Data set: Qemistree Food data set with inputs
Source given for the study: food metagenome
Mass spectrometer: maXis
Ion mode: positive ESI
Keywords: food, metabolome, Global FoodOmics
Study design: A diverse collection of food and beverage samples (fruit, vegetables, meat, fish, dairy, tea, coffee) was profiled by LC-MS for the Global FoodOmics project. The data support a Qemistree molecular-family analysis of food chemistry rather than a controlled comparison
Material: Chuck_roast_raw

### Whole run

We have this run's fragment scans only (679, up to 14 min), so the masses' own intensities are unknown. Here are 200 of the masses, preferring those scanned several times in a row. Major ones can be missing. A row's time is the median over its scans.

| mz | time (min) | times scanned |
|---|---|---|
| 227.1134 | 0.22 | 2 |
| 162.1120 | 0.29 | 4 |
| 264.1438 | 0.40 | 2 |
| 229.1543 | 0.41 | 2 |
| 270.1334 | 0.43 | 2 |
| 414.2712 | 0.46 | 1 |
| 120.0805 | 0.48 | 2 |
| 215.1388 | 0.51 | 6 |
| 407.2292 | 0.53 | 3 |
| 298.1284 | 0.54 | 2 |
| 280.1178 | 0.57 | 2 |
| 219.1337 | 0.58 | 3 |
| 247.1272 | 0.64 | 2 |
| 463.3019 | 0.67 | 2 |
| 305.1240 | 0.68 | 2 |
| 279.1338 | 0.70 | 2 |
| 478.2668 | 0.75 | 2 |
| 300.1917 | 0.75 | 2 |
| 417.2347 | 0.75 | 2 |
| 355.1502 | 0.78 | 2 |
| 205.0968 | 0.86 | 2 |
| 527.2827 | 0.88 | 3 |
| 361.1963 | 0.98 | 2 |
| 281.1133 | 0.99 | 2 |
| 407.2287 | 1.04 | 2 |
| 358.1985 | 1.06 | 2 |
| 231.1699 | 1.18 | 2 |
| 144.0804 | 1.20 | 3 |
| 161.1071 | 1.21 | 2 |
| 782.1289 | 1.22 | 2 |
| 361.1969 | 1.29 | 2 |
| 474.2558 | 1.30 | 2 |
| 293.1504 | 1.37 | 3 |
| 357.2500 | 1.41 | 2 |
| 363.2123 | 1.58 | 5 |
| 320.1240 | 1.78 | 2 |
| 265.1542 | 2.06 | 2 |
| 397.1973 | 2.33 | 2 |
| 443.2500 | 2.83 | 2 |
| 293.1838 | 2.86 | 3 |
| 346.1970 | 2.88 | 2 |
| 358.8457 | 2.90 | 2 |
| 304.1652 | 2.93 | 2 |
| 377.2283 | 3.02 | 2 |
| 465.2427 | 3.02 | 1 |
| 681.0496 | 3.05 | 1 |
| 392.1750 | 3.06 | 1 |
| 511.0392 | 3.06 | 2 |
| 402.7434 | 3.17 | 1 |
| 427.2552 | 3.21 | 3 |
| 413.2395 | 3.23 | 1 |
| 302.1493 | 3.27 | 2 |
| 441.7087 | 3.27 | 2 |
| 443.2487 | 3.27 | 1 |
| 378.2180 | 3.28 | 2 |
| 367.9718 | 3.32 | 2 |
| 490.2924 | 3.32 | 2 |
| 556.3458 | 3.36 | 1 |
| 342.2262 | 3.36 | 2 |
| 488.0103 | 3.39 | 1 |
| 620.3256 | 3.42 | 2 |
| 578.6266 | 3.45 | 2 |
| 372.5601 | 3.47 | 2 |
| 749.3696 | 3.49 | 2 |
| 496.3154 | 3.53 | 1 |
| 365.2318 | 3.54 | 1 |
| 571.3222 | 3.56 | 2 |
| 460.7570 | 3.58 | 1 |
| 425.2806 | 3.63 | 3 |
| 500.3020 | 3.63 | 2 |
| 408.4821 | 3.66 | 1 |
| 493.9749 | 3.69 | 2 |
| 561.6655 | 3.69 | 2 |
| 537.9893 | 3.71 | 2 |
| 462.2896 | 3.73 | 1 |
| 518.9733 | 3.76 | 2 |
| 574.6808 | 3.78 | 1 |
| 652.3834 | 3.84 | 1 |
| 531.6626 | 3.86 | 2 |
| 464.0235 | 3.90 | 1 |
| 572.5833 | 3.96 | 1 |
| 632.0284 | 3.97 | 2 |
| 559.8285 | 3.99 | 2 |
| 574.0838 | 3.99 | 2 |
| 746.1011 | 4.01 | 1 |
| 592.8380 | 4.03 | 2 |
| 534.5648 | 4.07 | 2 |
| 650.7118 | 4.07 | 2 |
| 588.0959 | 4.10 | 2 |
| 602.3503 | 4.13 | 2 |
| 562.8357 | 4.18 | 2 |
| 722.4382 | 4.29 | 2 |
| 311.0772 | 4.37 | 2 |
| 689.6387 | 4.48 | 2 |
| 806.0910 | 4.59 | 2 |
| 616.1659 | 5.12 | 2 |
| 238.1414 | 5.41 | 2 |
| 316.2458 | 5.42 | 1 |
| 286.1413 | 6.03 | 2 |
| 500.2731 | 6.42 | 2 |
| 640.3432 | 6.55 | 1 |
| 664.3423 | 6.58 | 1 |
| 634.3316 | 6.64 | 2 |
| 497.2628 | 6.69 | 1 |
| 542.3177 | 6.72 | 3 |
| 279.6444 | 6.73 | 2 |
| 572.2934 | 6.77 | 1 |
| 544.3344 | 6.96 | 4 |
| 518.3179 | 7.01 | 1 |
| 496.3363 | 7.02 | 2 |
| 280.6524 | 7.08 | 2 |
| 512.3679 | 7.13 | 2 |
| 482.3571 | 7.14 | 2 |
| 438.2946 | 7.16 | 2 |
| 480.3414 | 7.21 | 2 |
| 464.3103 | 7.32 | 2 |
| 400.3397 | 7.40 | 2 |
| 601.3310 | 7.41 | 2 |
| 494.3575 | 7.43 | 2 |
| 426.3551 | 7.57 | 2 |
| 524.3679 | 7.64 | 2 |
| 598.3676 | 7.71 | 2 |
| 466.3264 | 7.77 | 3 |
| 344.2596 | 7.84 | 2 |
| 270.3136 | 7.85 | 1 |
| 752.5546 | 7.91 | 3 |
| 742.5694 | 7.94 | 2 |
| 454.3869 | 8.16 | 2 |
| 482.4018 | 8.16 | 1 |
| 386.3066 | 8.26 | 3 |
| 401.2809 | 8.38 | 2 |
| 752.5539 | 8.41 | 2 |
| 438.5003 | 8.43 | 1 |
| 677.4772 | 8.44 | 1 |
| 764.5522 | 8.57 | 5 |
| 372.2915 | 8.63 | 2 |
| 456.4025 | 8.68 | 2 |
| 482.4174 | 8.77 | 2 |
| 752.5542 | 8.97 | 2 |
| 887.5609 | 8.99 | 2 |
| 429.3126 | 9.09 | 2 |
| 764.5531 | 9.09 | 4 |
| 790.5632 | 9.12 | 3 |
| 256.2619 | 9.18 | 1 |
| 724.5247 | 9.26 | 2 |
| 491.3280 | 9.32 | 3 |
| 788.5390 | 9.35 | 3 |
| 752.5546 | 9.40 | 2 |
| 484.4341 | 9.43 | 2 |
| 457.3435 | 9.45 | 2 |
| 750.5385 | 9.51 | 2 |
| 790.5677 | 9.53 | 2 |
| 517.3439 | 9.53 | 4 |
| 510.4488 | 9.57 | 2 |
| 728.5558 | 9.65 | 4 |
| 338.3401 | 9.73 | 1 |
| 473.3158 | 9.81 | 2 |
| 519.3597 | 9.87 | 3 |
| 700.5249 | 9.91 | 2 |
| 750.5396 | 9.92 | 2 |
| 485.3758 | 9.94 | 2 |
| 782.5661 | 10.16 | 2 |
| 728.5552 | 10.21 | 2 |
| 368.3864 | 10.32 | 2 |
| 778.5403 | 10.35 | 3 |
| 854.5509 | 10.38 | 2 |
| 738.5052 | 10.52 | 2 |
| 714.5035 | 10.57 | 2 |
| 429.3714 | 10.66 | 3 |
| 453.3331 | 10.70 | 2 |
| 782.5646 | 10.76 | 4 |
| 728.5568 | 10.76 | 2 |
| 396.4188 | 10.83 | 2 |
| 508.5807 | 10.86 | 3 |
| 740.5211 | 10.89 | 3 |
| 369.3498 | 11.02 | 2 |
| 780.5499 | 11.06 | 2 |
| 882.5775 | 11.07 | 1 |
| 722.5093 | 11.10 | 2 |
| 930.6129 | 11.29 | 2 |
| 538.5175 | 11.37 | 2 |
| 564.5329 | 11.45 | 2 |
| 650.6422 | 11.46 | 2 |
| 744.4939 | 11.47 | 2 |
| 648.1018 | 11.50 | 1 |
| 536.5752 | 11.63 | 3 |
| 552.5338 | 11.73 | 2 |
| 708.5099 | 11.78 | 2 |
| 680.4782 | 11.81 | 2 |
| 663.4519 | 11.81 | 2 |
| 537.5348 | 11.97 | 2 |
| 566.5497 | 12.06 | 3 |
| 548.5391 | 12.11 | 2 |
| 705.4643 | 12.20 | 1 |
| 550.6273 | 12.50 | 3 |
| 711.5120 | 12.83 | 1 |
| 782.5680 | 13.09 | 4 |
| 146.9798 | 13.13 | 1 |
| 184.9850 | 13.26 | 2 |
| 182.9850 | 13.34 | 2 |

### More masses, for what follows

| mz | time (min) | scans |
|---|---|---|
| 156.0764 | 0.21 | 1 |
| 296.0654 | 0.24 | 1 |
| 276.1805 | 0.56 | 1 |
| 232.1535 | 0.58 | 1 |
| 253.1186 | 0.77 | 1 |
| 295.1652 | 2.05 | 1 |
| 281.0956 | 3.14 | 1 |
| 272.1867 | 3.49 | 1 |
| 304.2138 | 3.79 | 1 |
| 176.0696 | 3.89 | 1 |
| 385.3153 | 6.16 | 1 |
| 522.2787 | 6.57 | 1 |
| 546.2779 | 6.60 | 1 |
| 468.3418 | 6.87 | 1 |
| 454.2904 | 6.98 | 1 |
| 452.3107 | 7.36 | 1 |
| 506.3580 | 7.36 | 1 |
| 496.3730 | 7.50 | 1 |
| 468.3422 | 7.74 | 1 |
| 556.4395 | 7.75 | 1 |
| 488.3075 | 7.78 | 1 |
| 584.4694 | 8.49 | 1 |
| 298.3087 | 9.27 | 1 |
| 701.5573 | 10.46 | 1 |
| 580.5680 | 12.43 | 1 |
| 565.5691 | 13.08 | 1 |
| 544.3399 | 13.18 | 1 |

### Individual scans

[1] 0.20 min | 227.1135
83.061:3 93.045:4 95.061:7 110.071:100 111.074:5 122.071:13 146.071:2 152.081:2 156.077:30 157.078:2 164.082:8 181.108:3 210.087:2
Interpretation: Peaks explained: 156.077 C6H10N3O2+, 110.071 C5H8N3+. [M+H]+ of Carnosine (C9H14N4O3); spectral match. NCCC(O)=NC(Cc1cnc[nH]1)C(=O)O

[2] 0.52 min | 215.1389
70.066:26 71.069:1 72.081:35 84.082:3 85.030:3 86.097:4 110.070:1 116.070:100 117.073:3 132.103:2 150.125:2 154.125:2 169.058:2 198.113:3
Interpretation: Peaks explained: 116.070 C5H10NO2+, 72.081 C4H10N+. Neutral formula C10H18N2O3 ([M+H]+); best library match Valylproline, SMILES CC(C)C(N)C(=O)N1CCCC1C(=O)O.

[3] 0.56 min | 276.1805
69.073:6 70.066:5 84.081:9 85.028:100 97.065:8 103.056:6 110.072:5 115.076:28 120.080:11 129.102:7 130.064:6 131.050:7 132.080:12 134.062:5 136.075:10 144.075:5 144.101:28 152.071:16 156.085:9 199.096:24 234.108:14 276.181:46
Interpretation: Assigned ions: 199.096 C10H15O4+, 144.101 C7H14NO2+, 132.080 C9H10N+, 120.080 C8H10N+, 115.076 C6H11O2+, 85.028 C4H5O2+. Fragments are those of a acylcarnitine. Mass fits CAR 6:0;O, C13H25NO5, as [M+H]+.

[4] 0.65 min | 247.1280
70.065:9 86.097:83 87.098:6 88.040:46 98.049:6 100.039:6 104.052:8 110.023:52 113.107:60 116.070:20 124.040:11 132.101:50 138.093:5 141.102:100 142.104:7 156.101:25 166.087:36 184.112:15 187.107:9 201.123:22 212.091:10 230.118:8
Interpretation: Marker ions: 86.097 leucine/isoleucine immonium. Formula C10H18N2O5, ion [M+H]+. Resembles aspartylleucine (O=C(O)CC(N)C(=O)NC(CC(C)C)C(=O)O) but not peak for peak; possibly an isomer.

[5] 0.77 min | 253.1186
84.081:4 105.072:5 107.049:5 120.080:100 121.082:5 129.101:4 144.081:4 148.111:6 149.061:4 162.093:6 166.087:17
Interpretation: Assigned ions: 166.087 C9H12NO2+, 148.111 C10H14N+, 120.080 C8H10N+. [M+H]+ of C12H16N2O4; a weak lead is Ser-phe, NC(CO)C(=O)NC(Cc1ccccc1)C(=O)O or something close to it.

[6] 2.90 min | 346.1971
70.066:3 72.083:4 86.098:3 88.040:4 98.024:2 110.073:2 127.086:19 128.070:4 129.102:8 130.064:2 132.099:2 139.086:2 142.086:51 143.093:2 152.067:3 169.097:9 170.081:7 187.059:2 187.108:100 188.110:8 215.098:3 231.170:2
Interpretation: Fragment formulas: 187.108 C8H15N2O3+, 142.086 C7H12NO2+. [M+H]+ of C15H27N3O6; a weak lead is Asp-Val-Leu, CC(C)CC(NC(=O)C(NC(=O)C(N)CC(=O)O)C(C)C)C(=O)O or something close to it. Class: Polypeptides.
Candidates for C15H27N3O6 [M+H]+, with the chance of each:
  Asp-Val-Leu, CC(C)CC(NC(=O)C(NC(=O)C(N)CC(=O)O)C(C)C)C(=O)O: 0.18
  Asp-Val-Ile, CCC(C)C(NC(=O)C(NC(=O)C(N)CC(=O)O)C(C)C)C(=O)O: 0.08
  other: 0.74

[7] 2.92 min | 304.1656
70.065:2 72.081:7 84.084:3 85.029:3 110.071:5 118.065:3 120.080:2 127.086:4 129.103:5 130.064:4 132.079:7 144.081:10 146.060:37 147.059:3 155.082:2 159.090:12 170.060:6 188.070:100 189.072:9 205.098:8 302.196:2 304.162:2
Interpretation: Fragments: 188.070 C11H10NO2+, 159.090 C10H11N2+, 146.060 C9H8NO+. [M+H]+ of C16H21N3O3; a weak lead is Val-trp, CC(C)C(N)C(=O)NC(Cc1c[nH]c2ccccc12)C(=O)O or something close to it.

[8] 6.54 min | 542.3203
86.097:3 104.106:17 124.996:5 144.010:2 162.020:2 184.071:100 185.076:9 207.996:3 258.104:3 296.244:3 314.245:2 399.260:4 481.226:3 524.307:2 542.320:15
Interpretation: Assigned product ions: 184.071 C5H15NO4P+, 104.106 C5H14NO+. [M+H]+ of LPC 20:5, C28H48NO7P (rule-based lipid annotation). The chain is known only by its carbons and double bonds.

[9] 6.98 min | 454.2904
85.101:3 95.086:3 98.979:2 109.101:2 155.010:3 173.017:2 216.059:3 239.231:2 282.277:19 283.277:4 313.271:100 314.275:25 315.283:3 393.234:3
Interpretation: Fragment formulas: 313.271 C19H37O3+, 282.277 C18H36NO+. Level 3: LPE 16:0 | C21H44NO7P | [M+H]+.

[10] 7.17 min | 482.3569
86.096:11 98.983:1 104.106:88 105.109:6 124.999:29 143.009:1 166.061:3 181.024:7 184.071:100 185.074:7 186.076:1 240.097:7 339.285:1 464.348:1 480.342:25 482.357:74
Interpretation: Marker ions: 184.071 phosphocholine head group, 104.106 choline. Level 3: C24H52NO6P | [M+H]+ | LPC O-16:0 or isomer. The spectrum gives chain length, not branching or attachment site.

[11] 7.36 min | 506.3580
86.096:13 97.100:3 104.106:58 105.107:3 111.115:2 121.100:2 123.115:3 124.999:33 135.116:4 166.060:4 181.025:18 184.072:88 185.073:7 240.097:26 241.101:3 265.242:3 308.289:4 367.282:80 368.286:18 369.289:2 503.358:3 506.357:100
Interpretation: Fragment formulas: 184.072 C5H15NO4P+, 124.999 C2H6O4P+, 104.106 C5H14NO+. Tentatively the lipid LPC O-18:2 (C26H52NO6P, [M+H]+).

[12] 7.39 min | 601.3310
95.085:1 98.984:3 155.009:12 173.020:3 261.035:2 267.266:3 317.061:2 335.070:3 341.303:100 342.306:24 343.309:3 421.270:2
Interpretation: Fragment formulas: 341.303 C21H41O3+, 155.009 C3H8O5P+. Probably LPI 18:0, C27H53O12P, as [M+H]+.

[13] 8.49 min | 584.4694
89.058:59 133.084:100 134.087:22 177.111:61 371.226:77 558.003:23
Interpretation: [M+NH4]+ of C30H62O9; a weak lead is CCCCCCCCCCCCCCOCCOCCOCCOCCOCCOCCOCCOCCO or something close to it. Class: Organooxygen compounds.

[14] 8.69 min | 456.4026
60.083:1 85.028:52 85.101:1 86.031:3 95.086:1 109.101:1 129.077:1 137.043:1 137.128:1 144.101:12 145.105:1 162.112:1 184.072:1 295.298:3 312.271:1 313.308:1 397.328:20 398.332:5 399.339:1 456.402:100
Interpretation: Fragments: 397.328 C24H45O4+, 295.298 C20H39O+, 144.101 C7H14NO2+, 85.028 C4H5O2+. CAR 20:0, C27H53NO4, [M+H]+; acylcarnitine by its class-specific fragments.

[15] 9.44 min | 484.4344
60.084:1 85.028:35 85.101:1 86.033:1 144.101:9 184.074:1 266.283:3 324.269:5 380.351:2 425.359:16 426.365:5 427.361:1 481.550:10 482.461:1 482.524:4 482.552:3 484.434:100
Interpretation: Fragment formulas: 425.359 C26H49O4+, 85.028 C4H5O2+. Level 3: CAR 22:0 | C29H57NO4 | [M+H]+.

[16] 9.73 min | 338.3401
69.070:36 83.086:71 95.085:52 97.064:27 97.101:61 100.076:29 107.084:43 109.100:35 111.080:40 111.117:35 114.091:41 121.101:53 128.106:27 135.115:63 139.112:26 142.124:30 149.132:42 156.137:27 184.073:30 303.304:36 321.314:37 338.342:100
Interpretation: Fragments: 135.115 C10H15+, 121.101 C9H13+, 97.101 C7H13+, 83.086 C6H11+. [M+H]+ of FA 22:1 amide, C22H43NO; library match, given at the level the spectrum supports. Double-bond position and branching are not determined.

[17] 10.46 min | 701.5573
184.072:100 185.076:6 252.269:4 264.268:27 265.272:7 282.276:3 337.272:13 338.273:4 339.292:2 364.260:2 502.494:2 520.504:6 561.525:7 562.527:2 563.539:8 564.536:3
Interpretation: Fragments: 264.268 C18H34N+, 252.269 C17H34N+, 184.072 C5H15NO4P+. Lipid: SM 34:2;O2 (C39H77N2O6P, [M+H]+). Only the total of carbons and double bonds is known.

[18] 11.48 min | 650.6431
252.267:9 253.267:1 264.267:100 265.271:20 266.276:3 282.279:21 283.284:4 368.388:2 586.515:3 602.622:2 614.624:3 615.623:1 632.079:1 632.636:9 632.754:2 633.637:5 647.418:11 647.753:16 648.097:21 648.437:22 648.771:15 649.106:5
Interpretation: Peaks explained: 632.636 C42H82NO2+, 282.279 C18H36NO+, 264.267 C18H34N+, 252.267 C17H34N+. Lipid: Cer 18:1;O2/24:0 (C42H83NO3, [M+H]+).

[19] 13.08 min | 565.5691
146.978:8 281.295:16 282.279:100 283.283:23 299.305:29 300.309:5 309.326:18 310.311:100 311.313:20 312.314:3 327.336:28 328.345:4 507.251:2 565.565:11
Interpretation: [M+H]+ of C36H72N2O2; a weak lead is N-[2-(hexadecanoylamino)ethyl]octadecanamide, CCCCCCCCCCCCCCCCCC(=O)NCCNC(=O)CCCCCCCCCCCCCCC or something close to it. This scan alone may not settle the call.

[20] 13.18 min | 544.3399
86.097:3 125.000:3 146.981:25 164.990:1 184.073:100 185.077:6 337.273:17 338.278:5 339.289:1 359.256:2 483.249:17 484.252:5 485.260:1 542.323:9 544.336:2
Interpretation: [M+H]+ of LPC 20:4, C28H50NO7P.

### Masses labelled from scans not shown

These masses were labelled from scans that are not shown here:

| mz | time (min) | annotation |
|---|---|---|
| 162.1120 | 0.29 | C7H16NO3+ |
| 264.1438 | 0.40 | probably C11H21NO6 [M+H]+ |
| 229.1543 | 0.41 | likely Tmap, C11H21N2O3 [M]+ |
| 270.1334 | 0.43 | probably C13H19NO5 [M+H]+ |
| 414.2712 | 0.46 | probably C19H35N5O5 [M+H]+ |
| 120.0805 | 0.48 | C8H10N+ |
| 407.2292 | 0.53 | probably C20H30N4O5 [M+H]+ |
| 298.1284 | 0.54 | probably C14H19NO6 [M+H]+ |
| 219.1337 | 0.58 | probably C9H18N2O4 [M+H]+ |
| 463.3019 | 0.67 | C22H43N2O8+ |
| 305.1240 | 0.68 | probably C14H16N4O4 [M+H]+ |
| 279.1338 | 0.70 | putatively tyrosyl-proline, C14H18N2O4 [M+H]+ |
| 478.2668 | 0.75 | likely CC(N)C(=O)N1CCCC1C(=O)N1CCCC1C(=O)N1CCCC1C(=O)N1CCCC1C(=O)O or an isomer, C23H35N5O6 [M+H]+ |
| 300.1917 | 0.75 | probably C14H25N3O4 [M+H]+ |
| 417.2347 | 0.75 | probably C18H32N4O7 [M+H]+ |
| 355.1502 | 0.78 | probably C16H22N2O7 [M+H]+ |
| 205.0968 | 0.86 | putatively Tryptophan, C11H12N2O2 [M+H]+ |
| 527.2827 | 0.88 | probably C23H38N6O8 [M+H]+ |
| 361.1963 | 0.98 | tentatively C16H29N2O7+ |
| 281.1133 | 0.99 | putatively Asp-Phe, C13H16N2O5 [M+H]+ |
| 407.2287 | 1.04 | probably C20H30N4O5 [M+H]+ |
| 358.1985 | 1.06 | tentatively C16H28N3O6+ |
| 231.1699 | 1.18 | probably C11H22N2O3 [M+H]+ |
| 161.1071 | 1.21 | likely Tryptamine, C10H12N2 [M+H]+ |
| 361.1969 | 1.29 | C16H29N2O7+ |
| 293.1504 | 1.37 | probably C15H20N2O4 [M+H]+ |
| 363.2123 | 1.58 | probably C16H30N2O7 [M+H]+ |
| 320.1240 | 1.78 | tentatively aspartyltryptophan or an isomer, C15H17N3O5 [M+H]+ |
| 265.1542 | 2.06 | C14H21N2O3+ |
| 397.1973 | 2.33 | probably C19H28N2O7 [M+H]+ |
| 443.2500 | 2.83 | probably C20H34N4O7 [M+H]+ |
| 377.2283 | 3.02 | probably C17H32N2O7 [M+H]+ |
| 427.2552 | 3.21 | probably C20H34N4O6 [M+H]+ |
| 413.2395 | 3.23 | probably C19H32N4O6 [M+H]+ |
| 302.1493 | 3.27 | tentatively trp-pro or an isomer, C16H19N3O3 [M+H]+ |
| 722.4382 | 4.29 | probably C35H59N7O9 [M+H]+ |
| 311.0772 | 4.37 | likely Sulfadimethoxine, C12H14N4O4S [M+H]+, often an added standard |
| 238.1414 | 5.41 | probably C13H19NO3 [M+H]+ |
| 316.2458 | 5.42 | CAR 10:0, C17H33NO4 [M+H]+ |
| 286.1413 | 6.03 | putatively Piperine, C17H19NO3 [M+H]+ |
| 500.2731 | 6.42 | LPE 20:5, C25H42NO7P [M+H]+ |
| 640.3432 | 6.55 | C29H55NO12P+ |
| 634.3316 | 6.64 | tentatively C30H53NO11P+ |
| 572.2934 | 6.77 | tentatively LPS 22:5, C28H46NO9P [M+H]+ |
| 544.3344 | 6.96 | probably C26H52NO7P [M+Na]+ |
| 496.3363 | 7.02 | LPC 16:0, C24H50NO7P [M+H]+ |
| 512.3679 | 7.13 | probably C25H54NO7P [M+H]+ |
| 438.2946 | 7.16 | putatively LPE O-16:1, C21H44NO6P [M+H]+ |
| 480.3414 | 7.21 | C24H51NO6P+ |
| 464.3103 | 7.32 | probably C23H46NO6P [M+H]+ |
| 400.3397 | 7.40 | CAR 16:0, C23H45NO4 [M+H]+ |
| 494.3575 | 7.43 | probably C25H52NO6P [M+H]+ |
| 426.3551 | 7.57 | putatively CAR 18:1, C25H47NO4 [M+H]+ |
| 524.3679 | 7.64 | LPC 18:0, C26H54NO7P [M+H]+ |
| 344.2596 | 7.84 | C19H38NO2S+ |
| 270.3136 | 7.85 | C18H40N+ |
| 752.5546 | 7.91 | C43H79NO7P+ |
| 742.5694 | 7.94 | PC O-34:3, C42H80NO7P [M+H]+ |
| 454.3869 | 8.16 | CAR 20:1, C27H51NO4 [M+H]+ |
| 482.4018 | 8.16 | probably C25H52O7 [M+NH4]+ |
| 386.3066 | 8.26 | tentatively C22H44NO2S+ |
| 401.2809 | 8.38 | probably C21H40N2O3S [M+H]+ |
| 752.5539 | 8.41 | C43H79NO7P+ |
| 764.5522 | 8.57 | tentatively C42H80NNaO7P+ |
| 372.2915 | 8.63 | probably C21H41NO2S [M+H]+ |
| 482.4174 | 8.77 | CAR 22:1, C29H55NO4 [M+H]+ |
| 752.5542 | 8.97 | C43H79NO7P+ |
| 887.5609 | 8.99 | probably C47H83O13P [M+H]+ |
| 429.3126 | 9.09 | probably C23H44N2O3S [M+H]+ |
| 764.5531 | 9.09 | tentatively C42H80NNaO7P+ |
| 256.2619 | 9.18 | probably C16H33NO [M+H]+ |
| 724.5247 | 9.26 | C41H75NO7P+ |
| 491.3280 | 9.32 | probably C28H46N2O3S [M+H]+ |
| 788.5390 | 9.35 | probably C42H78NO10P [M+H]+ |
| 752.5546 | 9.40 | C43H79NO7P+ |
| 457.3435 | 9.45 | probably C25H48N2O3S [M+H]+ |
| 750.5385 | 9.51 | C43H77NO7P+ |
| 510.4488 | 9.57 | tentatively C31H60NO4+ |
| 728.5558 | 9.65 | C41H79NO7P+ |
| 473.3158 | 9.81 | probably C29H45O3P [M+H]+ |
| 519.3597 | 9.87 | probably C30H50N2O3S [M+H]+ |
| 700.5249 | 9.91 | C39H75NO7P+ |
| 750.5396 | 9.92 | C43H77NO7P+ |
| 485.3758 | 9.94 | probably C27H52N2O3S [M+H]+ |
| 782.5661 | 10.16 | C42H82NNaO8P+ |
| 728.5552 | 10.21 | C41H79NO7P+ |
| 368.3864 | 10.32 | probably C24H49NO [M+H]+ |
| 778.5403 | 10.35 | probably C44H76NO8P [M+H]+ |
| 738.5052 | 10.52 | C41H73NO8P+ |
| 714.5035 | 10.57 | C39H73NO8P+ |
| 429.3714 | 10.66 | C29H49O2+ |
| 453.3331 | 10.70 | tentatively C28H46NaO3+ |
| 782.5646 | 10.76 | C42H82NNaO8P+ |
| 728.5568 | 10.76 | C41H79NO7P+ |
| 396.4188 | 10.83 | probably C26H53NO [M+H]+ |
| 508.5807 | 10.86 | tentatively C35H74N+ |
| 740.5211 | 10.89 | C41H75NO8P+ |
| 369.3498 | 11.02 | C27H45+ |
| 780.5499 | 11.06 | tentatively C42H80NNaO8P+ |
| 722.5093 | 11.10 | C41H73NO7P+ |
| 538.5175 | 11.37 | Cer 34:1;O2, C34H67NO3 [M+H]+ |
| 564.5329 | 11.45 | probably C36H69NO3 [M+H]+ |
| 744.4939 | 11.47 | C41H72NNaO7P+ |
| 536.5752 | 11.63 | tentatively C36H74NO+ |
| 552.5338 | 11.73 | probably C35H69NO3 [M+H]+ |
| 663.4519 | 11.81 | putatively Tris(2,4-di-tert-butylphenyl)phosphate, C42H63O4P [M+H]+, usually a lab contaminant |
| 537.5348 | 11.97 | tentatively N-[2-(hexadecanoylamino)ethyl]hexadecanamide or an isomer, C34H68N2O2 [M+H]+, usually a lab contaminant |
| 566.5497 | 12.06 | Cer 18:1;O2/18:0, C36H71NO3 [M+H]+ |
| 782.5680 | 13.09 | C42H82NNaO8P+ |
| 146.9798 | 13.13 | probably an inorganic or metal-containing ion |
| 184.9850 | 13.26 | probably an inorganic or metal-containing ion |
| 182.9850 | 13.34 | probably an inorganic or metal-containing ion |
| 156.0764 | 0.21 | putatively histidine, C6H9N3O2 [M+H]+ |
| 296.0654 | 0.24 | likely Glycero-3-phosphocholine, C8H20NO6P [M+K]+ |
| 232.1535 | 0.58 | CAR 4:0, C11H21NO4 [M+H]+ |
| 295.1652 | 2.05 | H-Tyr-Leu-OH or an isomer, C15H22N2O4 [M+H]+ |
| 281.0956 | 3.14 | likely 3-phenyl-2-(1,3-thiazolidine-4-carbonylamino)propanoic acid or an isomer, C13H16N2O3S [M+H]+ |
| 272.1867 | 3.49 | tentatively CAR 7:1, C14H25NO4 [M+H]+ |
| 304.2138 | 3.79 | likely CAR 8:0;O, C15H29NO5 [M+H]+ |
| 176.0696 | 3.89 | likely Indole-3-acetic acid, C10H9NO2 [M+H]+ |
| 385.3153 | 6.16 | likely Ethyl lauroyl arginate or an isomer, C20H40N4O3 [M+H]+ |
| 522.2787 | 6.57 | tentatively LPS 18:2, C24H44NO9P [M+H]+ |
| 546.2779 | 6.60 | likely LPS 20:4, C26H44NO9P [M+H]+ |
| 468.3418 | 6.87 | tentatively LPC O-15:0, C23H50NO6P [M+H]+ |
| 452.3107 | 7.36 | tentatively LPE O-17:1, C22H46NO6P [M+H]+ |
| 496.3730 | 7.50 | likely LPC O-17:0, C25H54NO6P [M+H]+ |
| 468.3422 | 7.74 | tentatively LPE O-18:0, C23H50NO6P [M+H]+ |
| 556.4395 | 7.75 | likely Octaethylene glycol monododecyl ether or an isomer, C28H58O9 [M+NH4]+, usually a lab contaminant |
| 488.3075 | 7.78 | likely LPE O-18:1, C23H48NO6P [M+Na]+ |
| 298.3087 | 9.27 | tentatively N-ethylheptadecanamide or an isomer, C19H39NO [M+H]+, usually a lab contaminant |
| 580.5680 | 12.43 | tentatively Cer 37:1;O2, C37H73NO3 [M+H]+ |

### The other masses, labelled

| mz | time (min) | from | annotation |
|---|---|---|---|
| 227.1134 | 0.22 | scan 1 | putatively Carnosine, C9H14N4O3 [M+H]+ |
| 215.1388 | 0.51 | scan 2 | putatively Valylproline, C10H18N2O3 [M+H]+ |
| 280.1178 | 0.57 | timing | probably [M+H-H2O]+ of the molecule that gives 298.1284 (C14H19NO6) |
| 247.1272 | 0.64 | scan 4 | tentatively aspartylleucine or an isomer, C10H18N2O5 [M+H]+ |
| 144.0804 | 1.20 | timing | probably [M+H-NH3]+ of the molecule that gives 161.1071 (likely Tryptamine) |
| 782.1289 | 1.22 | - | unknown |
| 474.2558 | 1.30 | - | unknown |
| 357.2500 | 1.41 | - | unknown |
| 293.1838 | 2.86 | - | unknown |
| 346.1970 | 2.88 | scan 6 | tentatively Asp-Val-Leu or an isomer, C15H27N3O6 [M+H]+ |
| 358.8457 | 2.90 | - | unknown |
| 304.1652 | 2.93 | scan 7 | tentatively Val-trp or an isomer, C16H21N3O3 [M+H]+ |
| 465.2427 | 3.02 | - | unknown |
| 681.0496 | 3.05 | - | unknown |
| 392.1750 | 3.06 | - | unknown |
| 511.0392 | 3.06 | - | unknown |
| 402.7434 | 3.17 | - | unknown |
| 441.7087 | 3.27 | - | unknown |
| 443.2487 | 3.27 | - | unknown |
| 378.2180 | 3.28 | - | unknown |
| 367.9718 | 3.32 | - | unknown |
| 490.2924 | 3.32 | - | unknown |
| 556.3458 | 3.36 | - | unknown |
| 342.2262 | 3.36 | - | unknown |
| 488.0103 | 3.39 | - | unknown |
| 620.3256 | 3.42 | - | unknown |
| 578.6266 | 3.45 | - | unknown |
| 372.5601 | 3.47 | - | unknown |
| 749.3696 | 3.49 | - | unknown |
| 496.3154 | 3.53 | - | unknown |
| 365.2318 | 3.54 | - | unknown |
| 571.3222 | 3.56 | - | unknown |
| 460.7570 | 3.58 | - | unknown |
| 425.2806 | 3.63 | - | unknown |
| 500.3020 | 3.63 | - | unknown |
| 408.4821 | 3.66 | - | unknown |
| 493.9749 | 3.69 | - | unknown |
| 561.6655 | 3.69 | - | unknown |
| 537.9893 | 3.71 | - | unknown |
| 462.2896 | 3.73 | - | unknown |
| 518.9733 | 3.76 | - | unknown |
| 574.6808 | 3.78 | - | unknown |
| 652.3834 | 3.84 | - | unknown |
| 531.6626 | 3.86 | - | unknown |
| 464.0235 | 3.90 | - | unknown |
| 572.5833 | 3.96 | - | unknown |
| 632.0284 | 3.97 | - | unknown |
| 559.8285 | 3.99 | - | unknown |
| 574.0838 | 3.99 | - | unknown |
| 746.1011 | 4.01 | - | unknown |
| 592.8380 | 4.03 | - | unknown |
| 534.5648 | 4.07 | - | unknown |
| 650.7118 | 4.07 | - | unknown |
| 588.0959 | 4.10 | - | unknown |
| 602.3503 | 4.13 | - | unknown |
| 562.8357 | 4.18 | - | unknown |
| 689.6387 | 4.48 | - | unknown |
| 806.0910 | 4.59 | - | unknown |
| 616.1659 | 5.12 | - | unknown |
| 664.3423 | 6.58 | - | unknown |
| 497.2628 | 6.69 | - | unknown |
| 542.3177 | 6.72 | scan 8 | LPC 20:5, C28H48NO7P [M+H]+ |
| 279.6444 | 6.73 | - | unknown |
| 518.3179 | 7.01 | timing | probably [M+Na]+ of the molecule that gives 496.3363 (LPC 16:0) |
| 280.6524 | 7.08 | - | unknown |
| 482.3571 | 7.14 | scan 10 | tentatively LPC O-16:0 or an isomer, C24H52NO6P [M+H]+ |
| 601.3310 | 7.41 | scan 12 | likely LPI 18:0, C27H53O12P [M+H]+ |
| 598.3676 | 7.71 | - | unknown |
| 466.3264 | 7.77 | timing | probably [M+H]+ of the molecule that gives 488.3075 (likely LPE O-18:1) |
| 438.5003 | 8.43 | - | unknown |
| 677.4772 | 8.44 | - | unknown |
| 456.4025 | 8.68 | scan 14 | CAR 20:0, C27H53NO4 [M+H]+ |
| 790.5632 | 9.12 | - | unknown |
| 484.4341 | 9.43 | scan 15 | CAR 22:0, C29H57NO4 [M+H]+ |
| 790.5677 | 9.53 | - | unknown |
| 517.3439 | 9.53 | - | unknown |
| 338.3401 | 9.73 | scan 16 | putatively FA 22:1 amide, C22H43NO [M+H]+, usually a lab contaminant |
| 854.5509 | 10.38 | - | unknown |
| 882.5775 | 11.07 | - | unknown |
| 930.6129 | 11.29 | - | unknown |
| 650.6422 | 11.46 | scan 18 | Cer 18:1;O2/24:0, C42H83NO3 [M+H]+ |
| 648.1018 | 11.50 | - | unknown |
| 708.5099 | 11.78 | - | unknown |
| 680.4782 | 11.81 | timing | probably [M+NH4]+ of the molecule that gives 663.4519 (putatively Tris(2,4-di-tert-butylphenyl)phosphate), usually a lab contaminant |
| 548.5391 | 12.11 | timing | probably [M+H-H2O]+ of the molecule that gives 566.5497 (Cer 18:1;O2/18:0) |
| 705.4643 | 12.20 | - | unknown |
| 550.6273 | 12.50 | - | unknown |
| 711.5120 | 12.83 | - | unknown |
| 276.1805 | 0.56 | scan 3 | CAR 6:0;O, C13H25NO5 [M+H]+ |
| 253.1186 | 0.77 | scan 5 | tentatively Ser-phe or an isomer, C12H16N2O4 [M+H]+ |
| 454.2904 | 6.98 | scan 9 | LPE 16:0, C21H44NO7P [M+H]+ |
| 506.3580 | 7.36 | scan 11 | tentatively LPC O-18:2, C26H52NO6P [M+H]+ |
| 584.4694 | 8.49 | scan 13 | tentatively CCCCCCCCCCCCCCOCCOCCOCCOCCOCCOCCOCCOCCO or an isomer, C30H62O9 [M+NH4]+, usually a lab contaminant |
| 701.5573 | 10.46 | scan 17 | SM 34:2;O2, C39H77N2O6P [M+H]+ |
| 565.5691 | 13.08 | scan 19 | tentatively N-[2-(hexadecanoylamino)ethyl]octadecanamide or an isomer, C36H72N2O2 [M+H]+, usually a lab contaminant |
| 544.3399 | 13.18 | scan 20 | LPC 20:4, C28H50NO7P [M+H]+ |

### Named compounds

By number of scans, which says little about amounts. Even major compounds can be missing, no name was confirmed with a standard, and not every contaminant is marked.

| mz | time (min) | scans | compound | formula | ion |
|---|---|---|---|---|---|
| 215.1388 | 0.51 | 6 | putatively Valylproline | C10H18N2O3 | [M+H]+ |
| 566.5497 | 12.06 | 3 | Cer 18:1;O2/18:0 | C36H71NO3 | [M+H]+ |
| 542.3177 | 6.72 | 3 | LPC 20:5 | C28H48NO7P | [M+H]+ |
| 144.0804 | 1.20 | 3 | likely Tryptamine | C10H12N2 | probably [M+H-NH3]+ |
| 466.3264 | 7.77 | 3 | likely LPE O-18:1 | C23H48NO6P | probably [M+H]+ |
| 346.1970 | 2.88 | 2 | tentatively Asp-Val-Leu or an isomer | C15H27N3O6 | [M+H]+ |
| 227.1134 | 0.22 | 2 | putatively Carnosine | C9H14N4O3 | [M+H]+ |
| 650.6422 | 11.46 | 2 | Cer 18:1;O2/24:0 | C42H83NO3 | [M+H]+ |
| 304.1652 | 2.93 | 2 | tentatively Val-trp or an isomer | C16H21N3O3 | [M+H]+ |
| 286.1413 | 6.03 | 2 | putatively Piperine | C17H19NO3 | [M+H]+ |
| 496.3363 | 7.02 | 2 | LPC 16:0 | C24H50NO7P | [M+H]+ |
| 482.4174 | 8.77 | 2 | CAR 22:1 | C29H55NO4 | [M+H]+ |
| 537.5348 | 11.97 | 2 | tentatively N-[2-(hexadecanoylamino)ethyl]hexadecanamide or an isomer, usually a lab contaminant | C34H68N2O2 | [M+H]+ |
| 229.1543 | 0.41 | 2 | likely Tmap | C11H21N2O3 | [M]+ |
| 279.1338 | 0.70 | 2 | putatively tyrosyl-proline | C14H18N2O4 | [M+H]+ |
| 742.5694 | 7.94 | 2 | PC O-34:3 | C42H80NO7P | [M+H]+ |
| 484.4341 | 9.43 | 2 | CAR 22:0 | C29H57NO4 | [M+H]+ |
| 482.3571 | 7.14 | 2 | tentatively LPC O-16:0 or an isomer | C24H52NO6P | [M+H]+ |
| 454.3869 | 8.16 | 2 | CAR 20:1 | C27H51NO4 | [M+H]+ |
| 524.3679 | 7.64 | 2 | LPC 18:0 | C26H54NO7P | [M+H]+ |
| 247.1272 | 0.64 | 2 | tentatively aspartylleucine or an isomer | C10H18N2O5 | [M+H]+ |
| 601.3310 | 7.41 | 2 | likely LPI 18:0 | C27H53O12P | [M+H]+ |
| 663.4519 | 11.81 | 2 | putatively Tris(2,4-di-tert-butylphenyl)phosphate, usually a lab contaminant | C42H63O4P | [M+H]+ |
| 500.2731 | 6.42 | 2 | LPE 20:5 | C25H42NO7P | [M+H]+ |
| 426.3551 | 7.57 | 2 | putatively CAR 18:1 | C25H47NO4 | [M+H]+ |
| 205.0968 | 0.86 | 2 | putatively Tryptophan | C11H12N2O2 | [M+H]+ |
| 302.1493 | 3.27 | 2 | tentatively trp-pro or an isomer | C16H19N3O3 | [M+H]+ |
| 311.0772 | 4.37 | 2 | likely Sulfadimethoxine, often an added standard | C12H14N4O4S | [M+H]+ |
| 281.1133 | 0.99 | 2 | putatively Asp-Phe | C13H16N2O5 | [M+H]+ |
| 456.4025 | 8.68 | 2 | CAR 20:0 | C27H53NO4 | [M+H]+ |
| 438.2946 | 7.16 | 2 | putatively LPE O-16:1 | C21H44NO6P | [M+H]+ |
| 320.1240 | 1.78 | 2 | tentatively aspartyltryptophan or an isomer | C15H17N3O5 | [M+H]+ |
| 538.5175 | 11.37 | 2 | Cer 34:1;O2 | C34H67NO3 | [M+H]+ |
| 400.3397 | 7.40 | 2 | CAR 16:0 | C23H45NO4 | [M+H]+ |
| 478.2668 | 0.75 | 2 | likely CC(N)C(=O)N1CCCC1C(=O)N1CCCC1C(=O)N1CCCC1C(=O)N1CCCC1C(=O)O or an isomer | C23H35N5O6 | [M+H]+ |
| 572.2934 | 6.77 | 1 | tentatively LPS 22:5 | C28H46NO9P | [M+H]+ |
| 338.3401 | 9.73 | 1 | putatively FA 22:1 amide, usually a lab contaminant | C22H43NO | [M+H]+ |
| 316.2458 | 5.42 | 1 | CAR 10:0 | C17H33NO4 | [M+H]+ |
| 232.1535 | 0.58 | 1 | CAR 4:0 | C11H21NO4 | [M+H]+ |
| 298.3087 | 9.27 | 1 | tentatively N-ethylheptadecanamide or an isomer, usually a lab contaminant | C19H39NO | [M+H]+ |
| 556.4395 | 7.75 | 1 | likely Octaethylene glycol monododecyl ether or an isomer, usually a lab contaminant | C28H58O9 | [M+NH4]+ |
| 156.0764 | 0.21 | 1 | putatively histidine | C6H9N3O2 | [M+H]+ |
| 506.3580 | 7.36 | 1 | tentatively LPC O-18:2 | C26H52NO6P | [M+H]+ |
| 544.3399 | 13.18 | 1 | LPC 20:4 | C28H50NO7P | [M+H]+ |
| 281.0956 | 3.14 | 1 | likely 3-phenyl-2-(1,3-thiazolidine-4-carbonylamino)propanoic acid or an isomer | C13H16N2O3S | [M+H]+ |
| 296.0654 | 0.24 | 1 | likely Glycero-3-phosphocholine | C8H20NO6P | [M+K]+ |
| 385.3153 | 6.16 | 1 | likely Ethyl lauroyl arginate or an isomer | C20H40N4O3 | [M+H]+ |
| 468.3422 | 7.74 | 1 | tentatively LPE O-18:0 | C23H50NO6P | [M+H]+ |
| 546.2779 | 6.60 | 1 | likely LPS 20:4 | C26H44NO9P | [M+H]+ |
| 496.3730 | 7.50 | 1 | likely LPC O-17:0 | C25H54NO6P | [M+H]+ |
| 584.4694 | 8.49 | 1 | tentatively CCCCCCCCCCCCCCOCCOCCOCCOCCOCCOCCOCCOCCO or an isomer, usually a lab contaminant | C30H62O9 | [M+NH4]+ |
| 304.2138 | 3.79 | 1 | likely CAR 8:0;O | C15H29NO5 | [M+H]+ |
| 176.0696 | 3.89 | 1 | likely Indole-3-acetic acid | C10H9NO2 | [M+H]+ |
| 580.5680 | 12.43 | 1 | tentatively Cer 37:1;O2 | C37H73NO3 | [M+H]+ |
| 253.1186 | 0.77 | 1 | tentatively Ser-phe or an isomer | C12H16N2O4 | [M+H]+ |
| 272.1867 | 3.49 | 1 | tentatively CAR 7:1 | C14H25NO4 | [M+H]+ |
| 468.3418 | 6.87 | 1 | tentatively LPC O-15:0 | C23H50NO6P | [M+H]+ |
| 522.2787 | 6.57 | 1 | tentatively LPS 18:2 | C24H44NO9P | [M+H]+ |
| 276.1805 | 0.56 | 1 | CAR 6:0;O | C13H25NO5 | [M+H]+ |
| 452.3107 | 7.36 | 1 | tentatively LPE O-17:1 | C22H46NO6P | [M+H]+ |
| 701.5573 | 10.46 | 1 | SM 34:2;O2 | C39H77N2O6P | [M+H]+ |
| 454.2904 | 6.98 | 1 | LPE 16:0 | C21H44NO7P | [M+H]+ |
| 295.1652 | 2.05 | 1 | H-Tyr-Leu-OH or an isomer | C15H22N2O4 | [M+H]+ |
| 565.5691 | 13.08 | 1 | tentatively N-[2-(hexadecanoylamino)ethyl]octadecanamide or an isomer, usually a lab contaminant | C36H72N2O2 | [M+H]+ |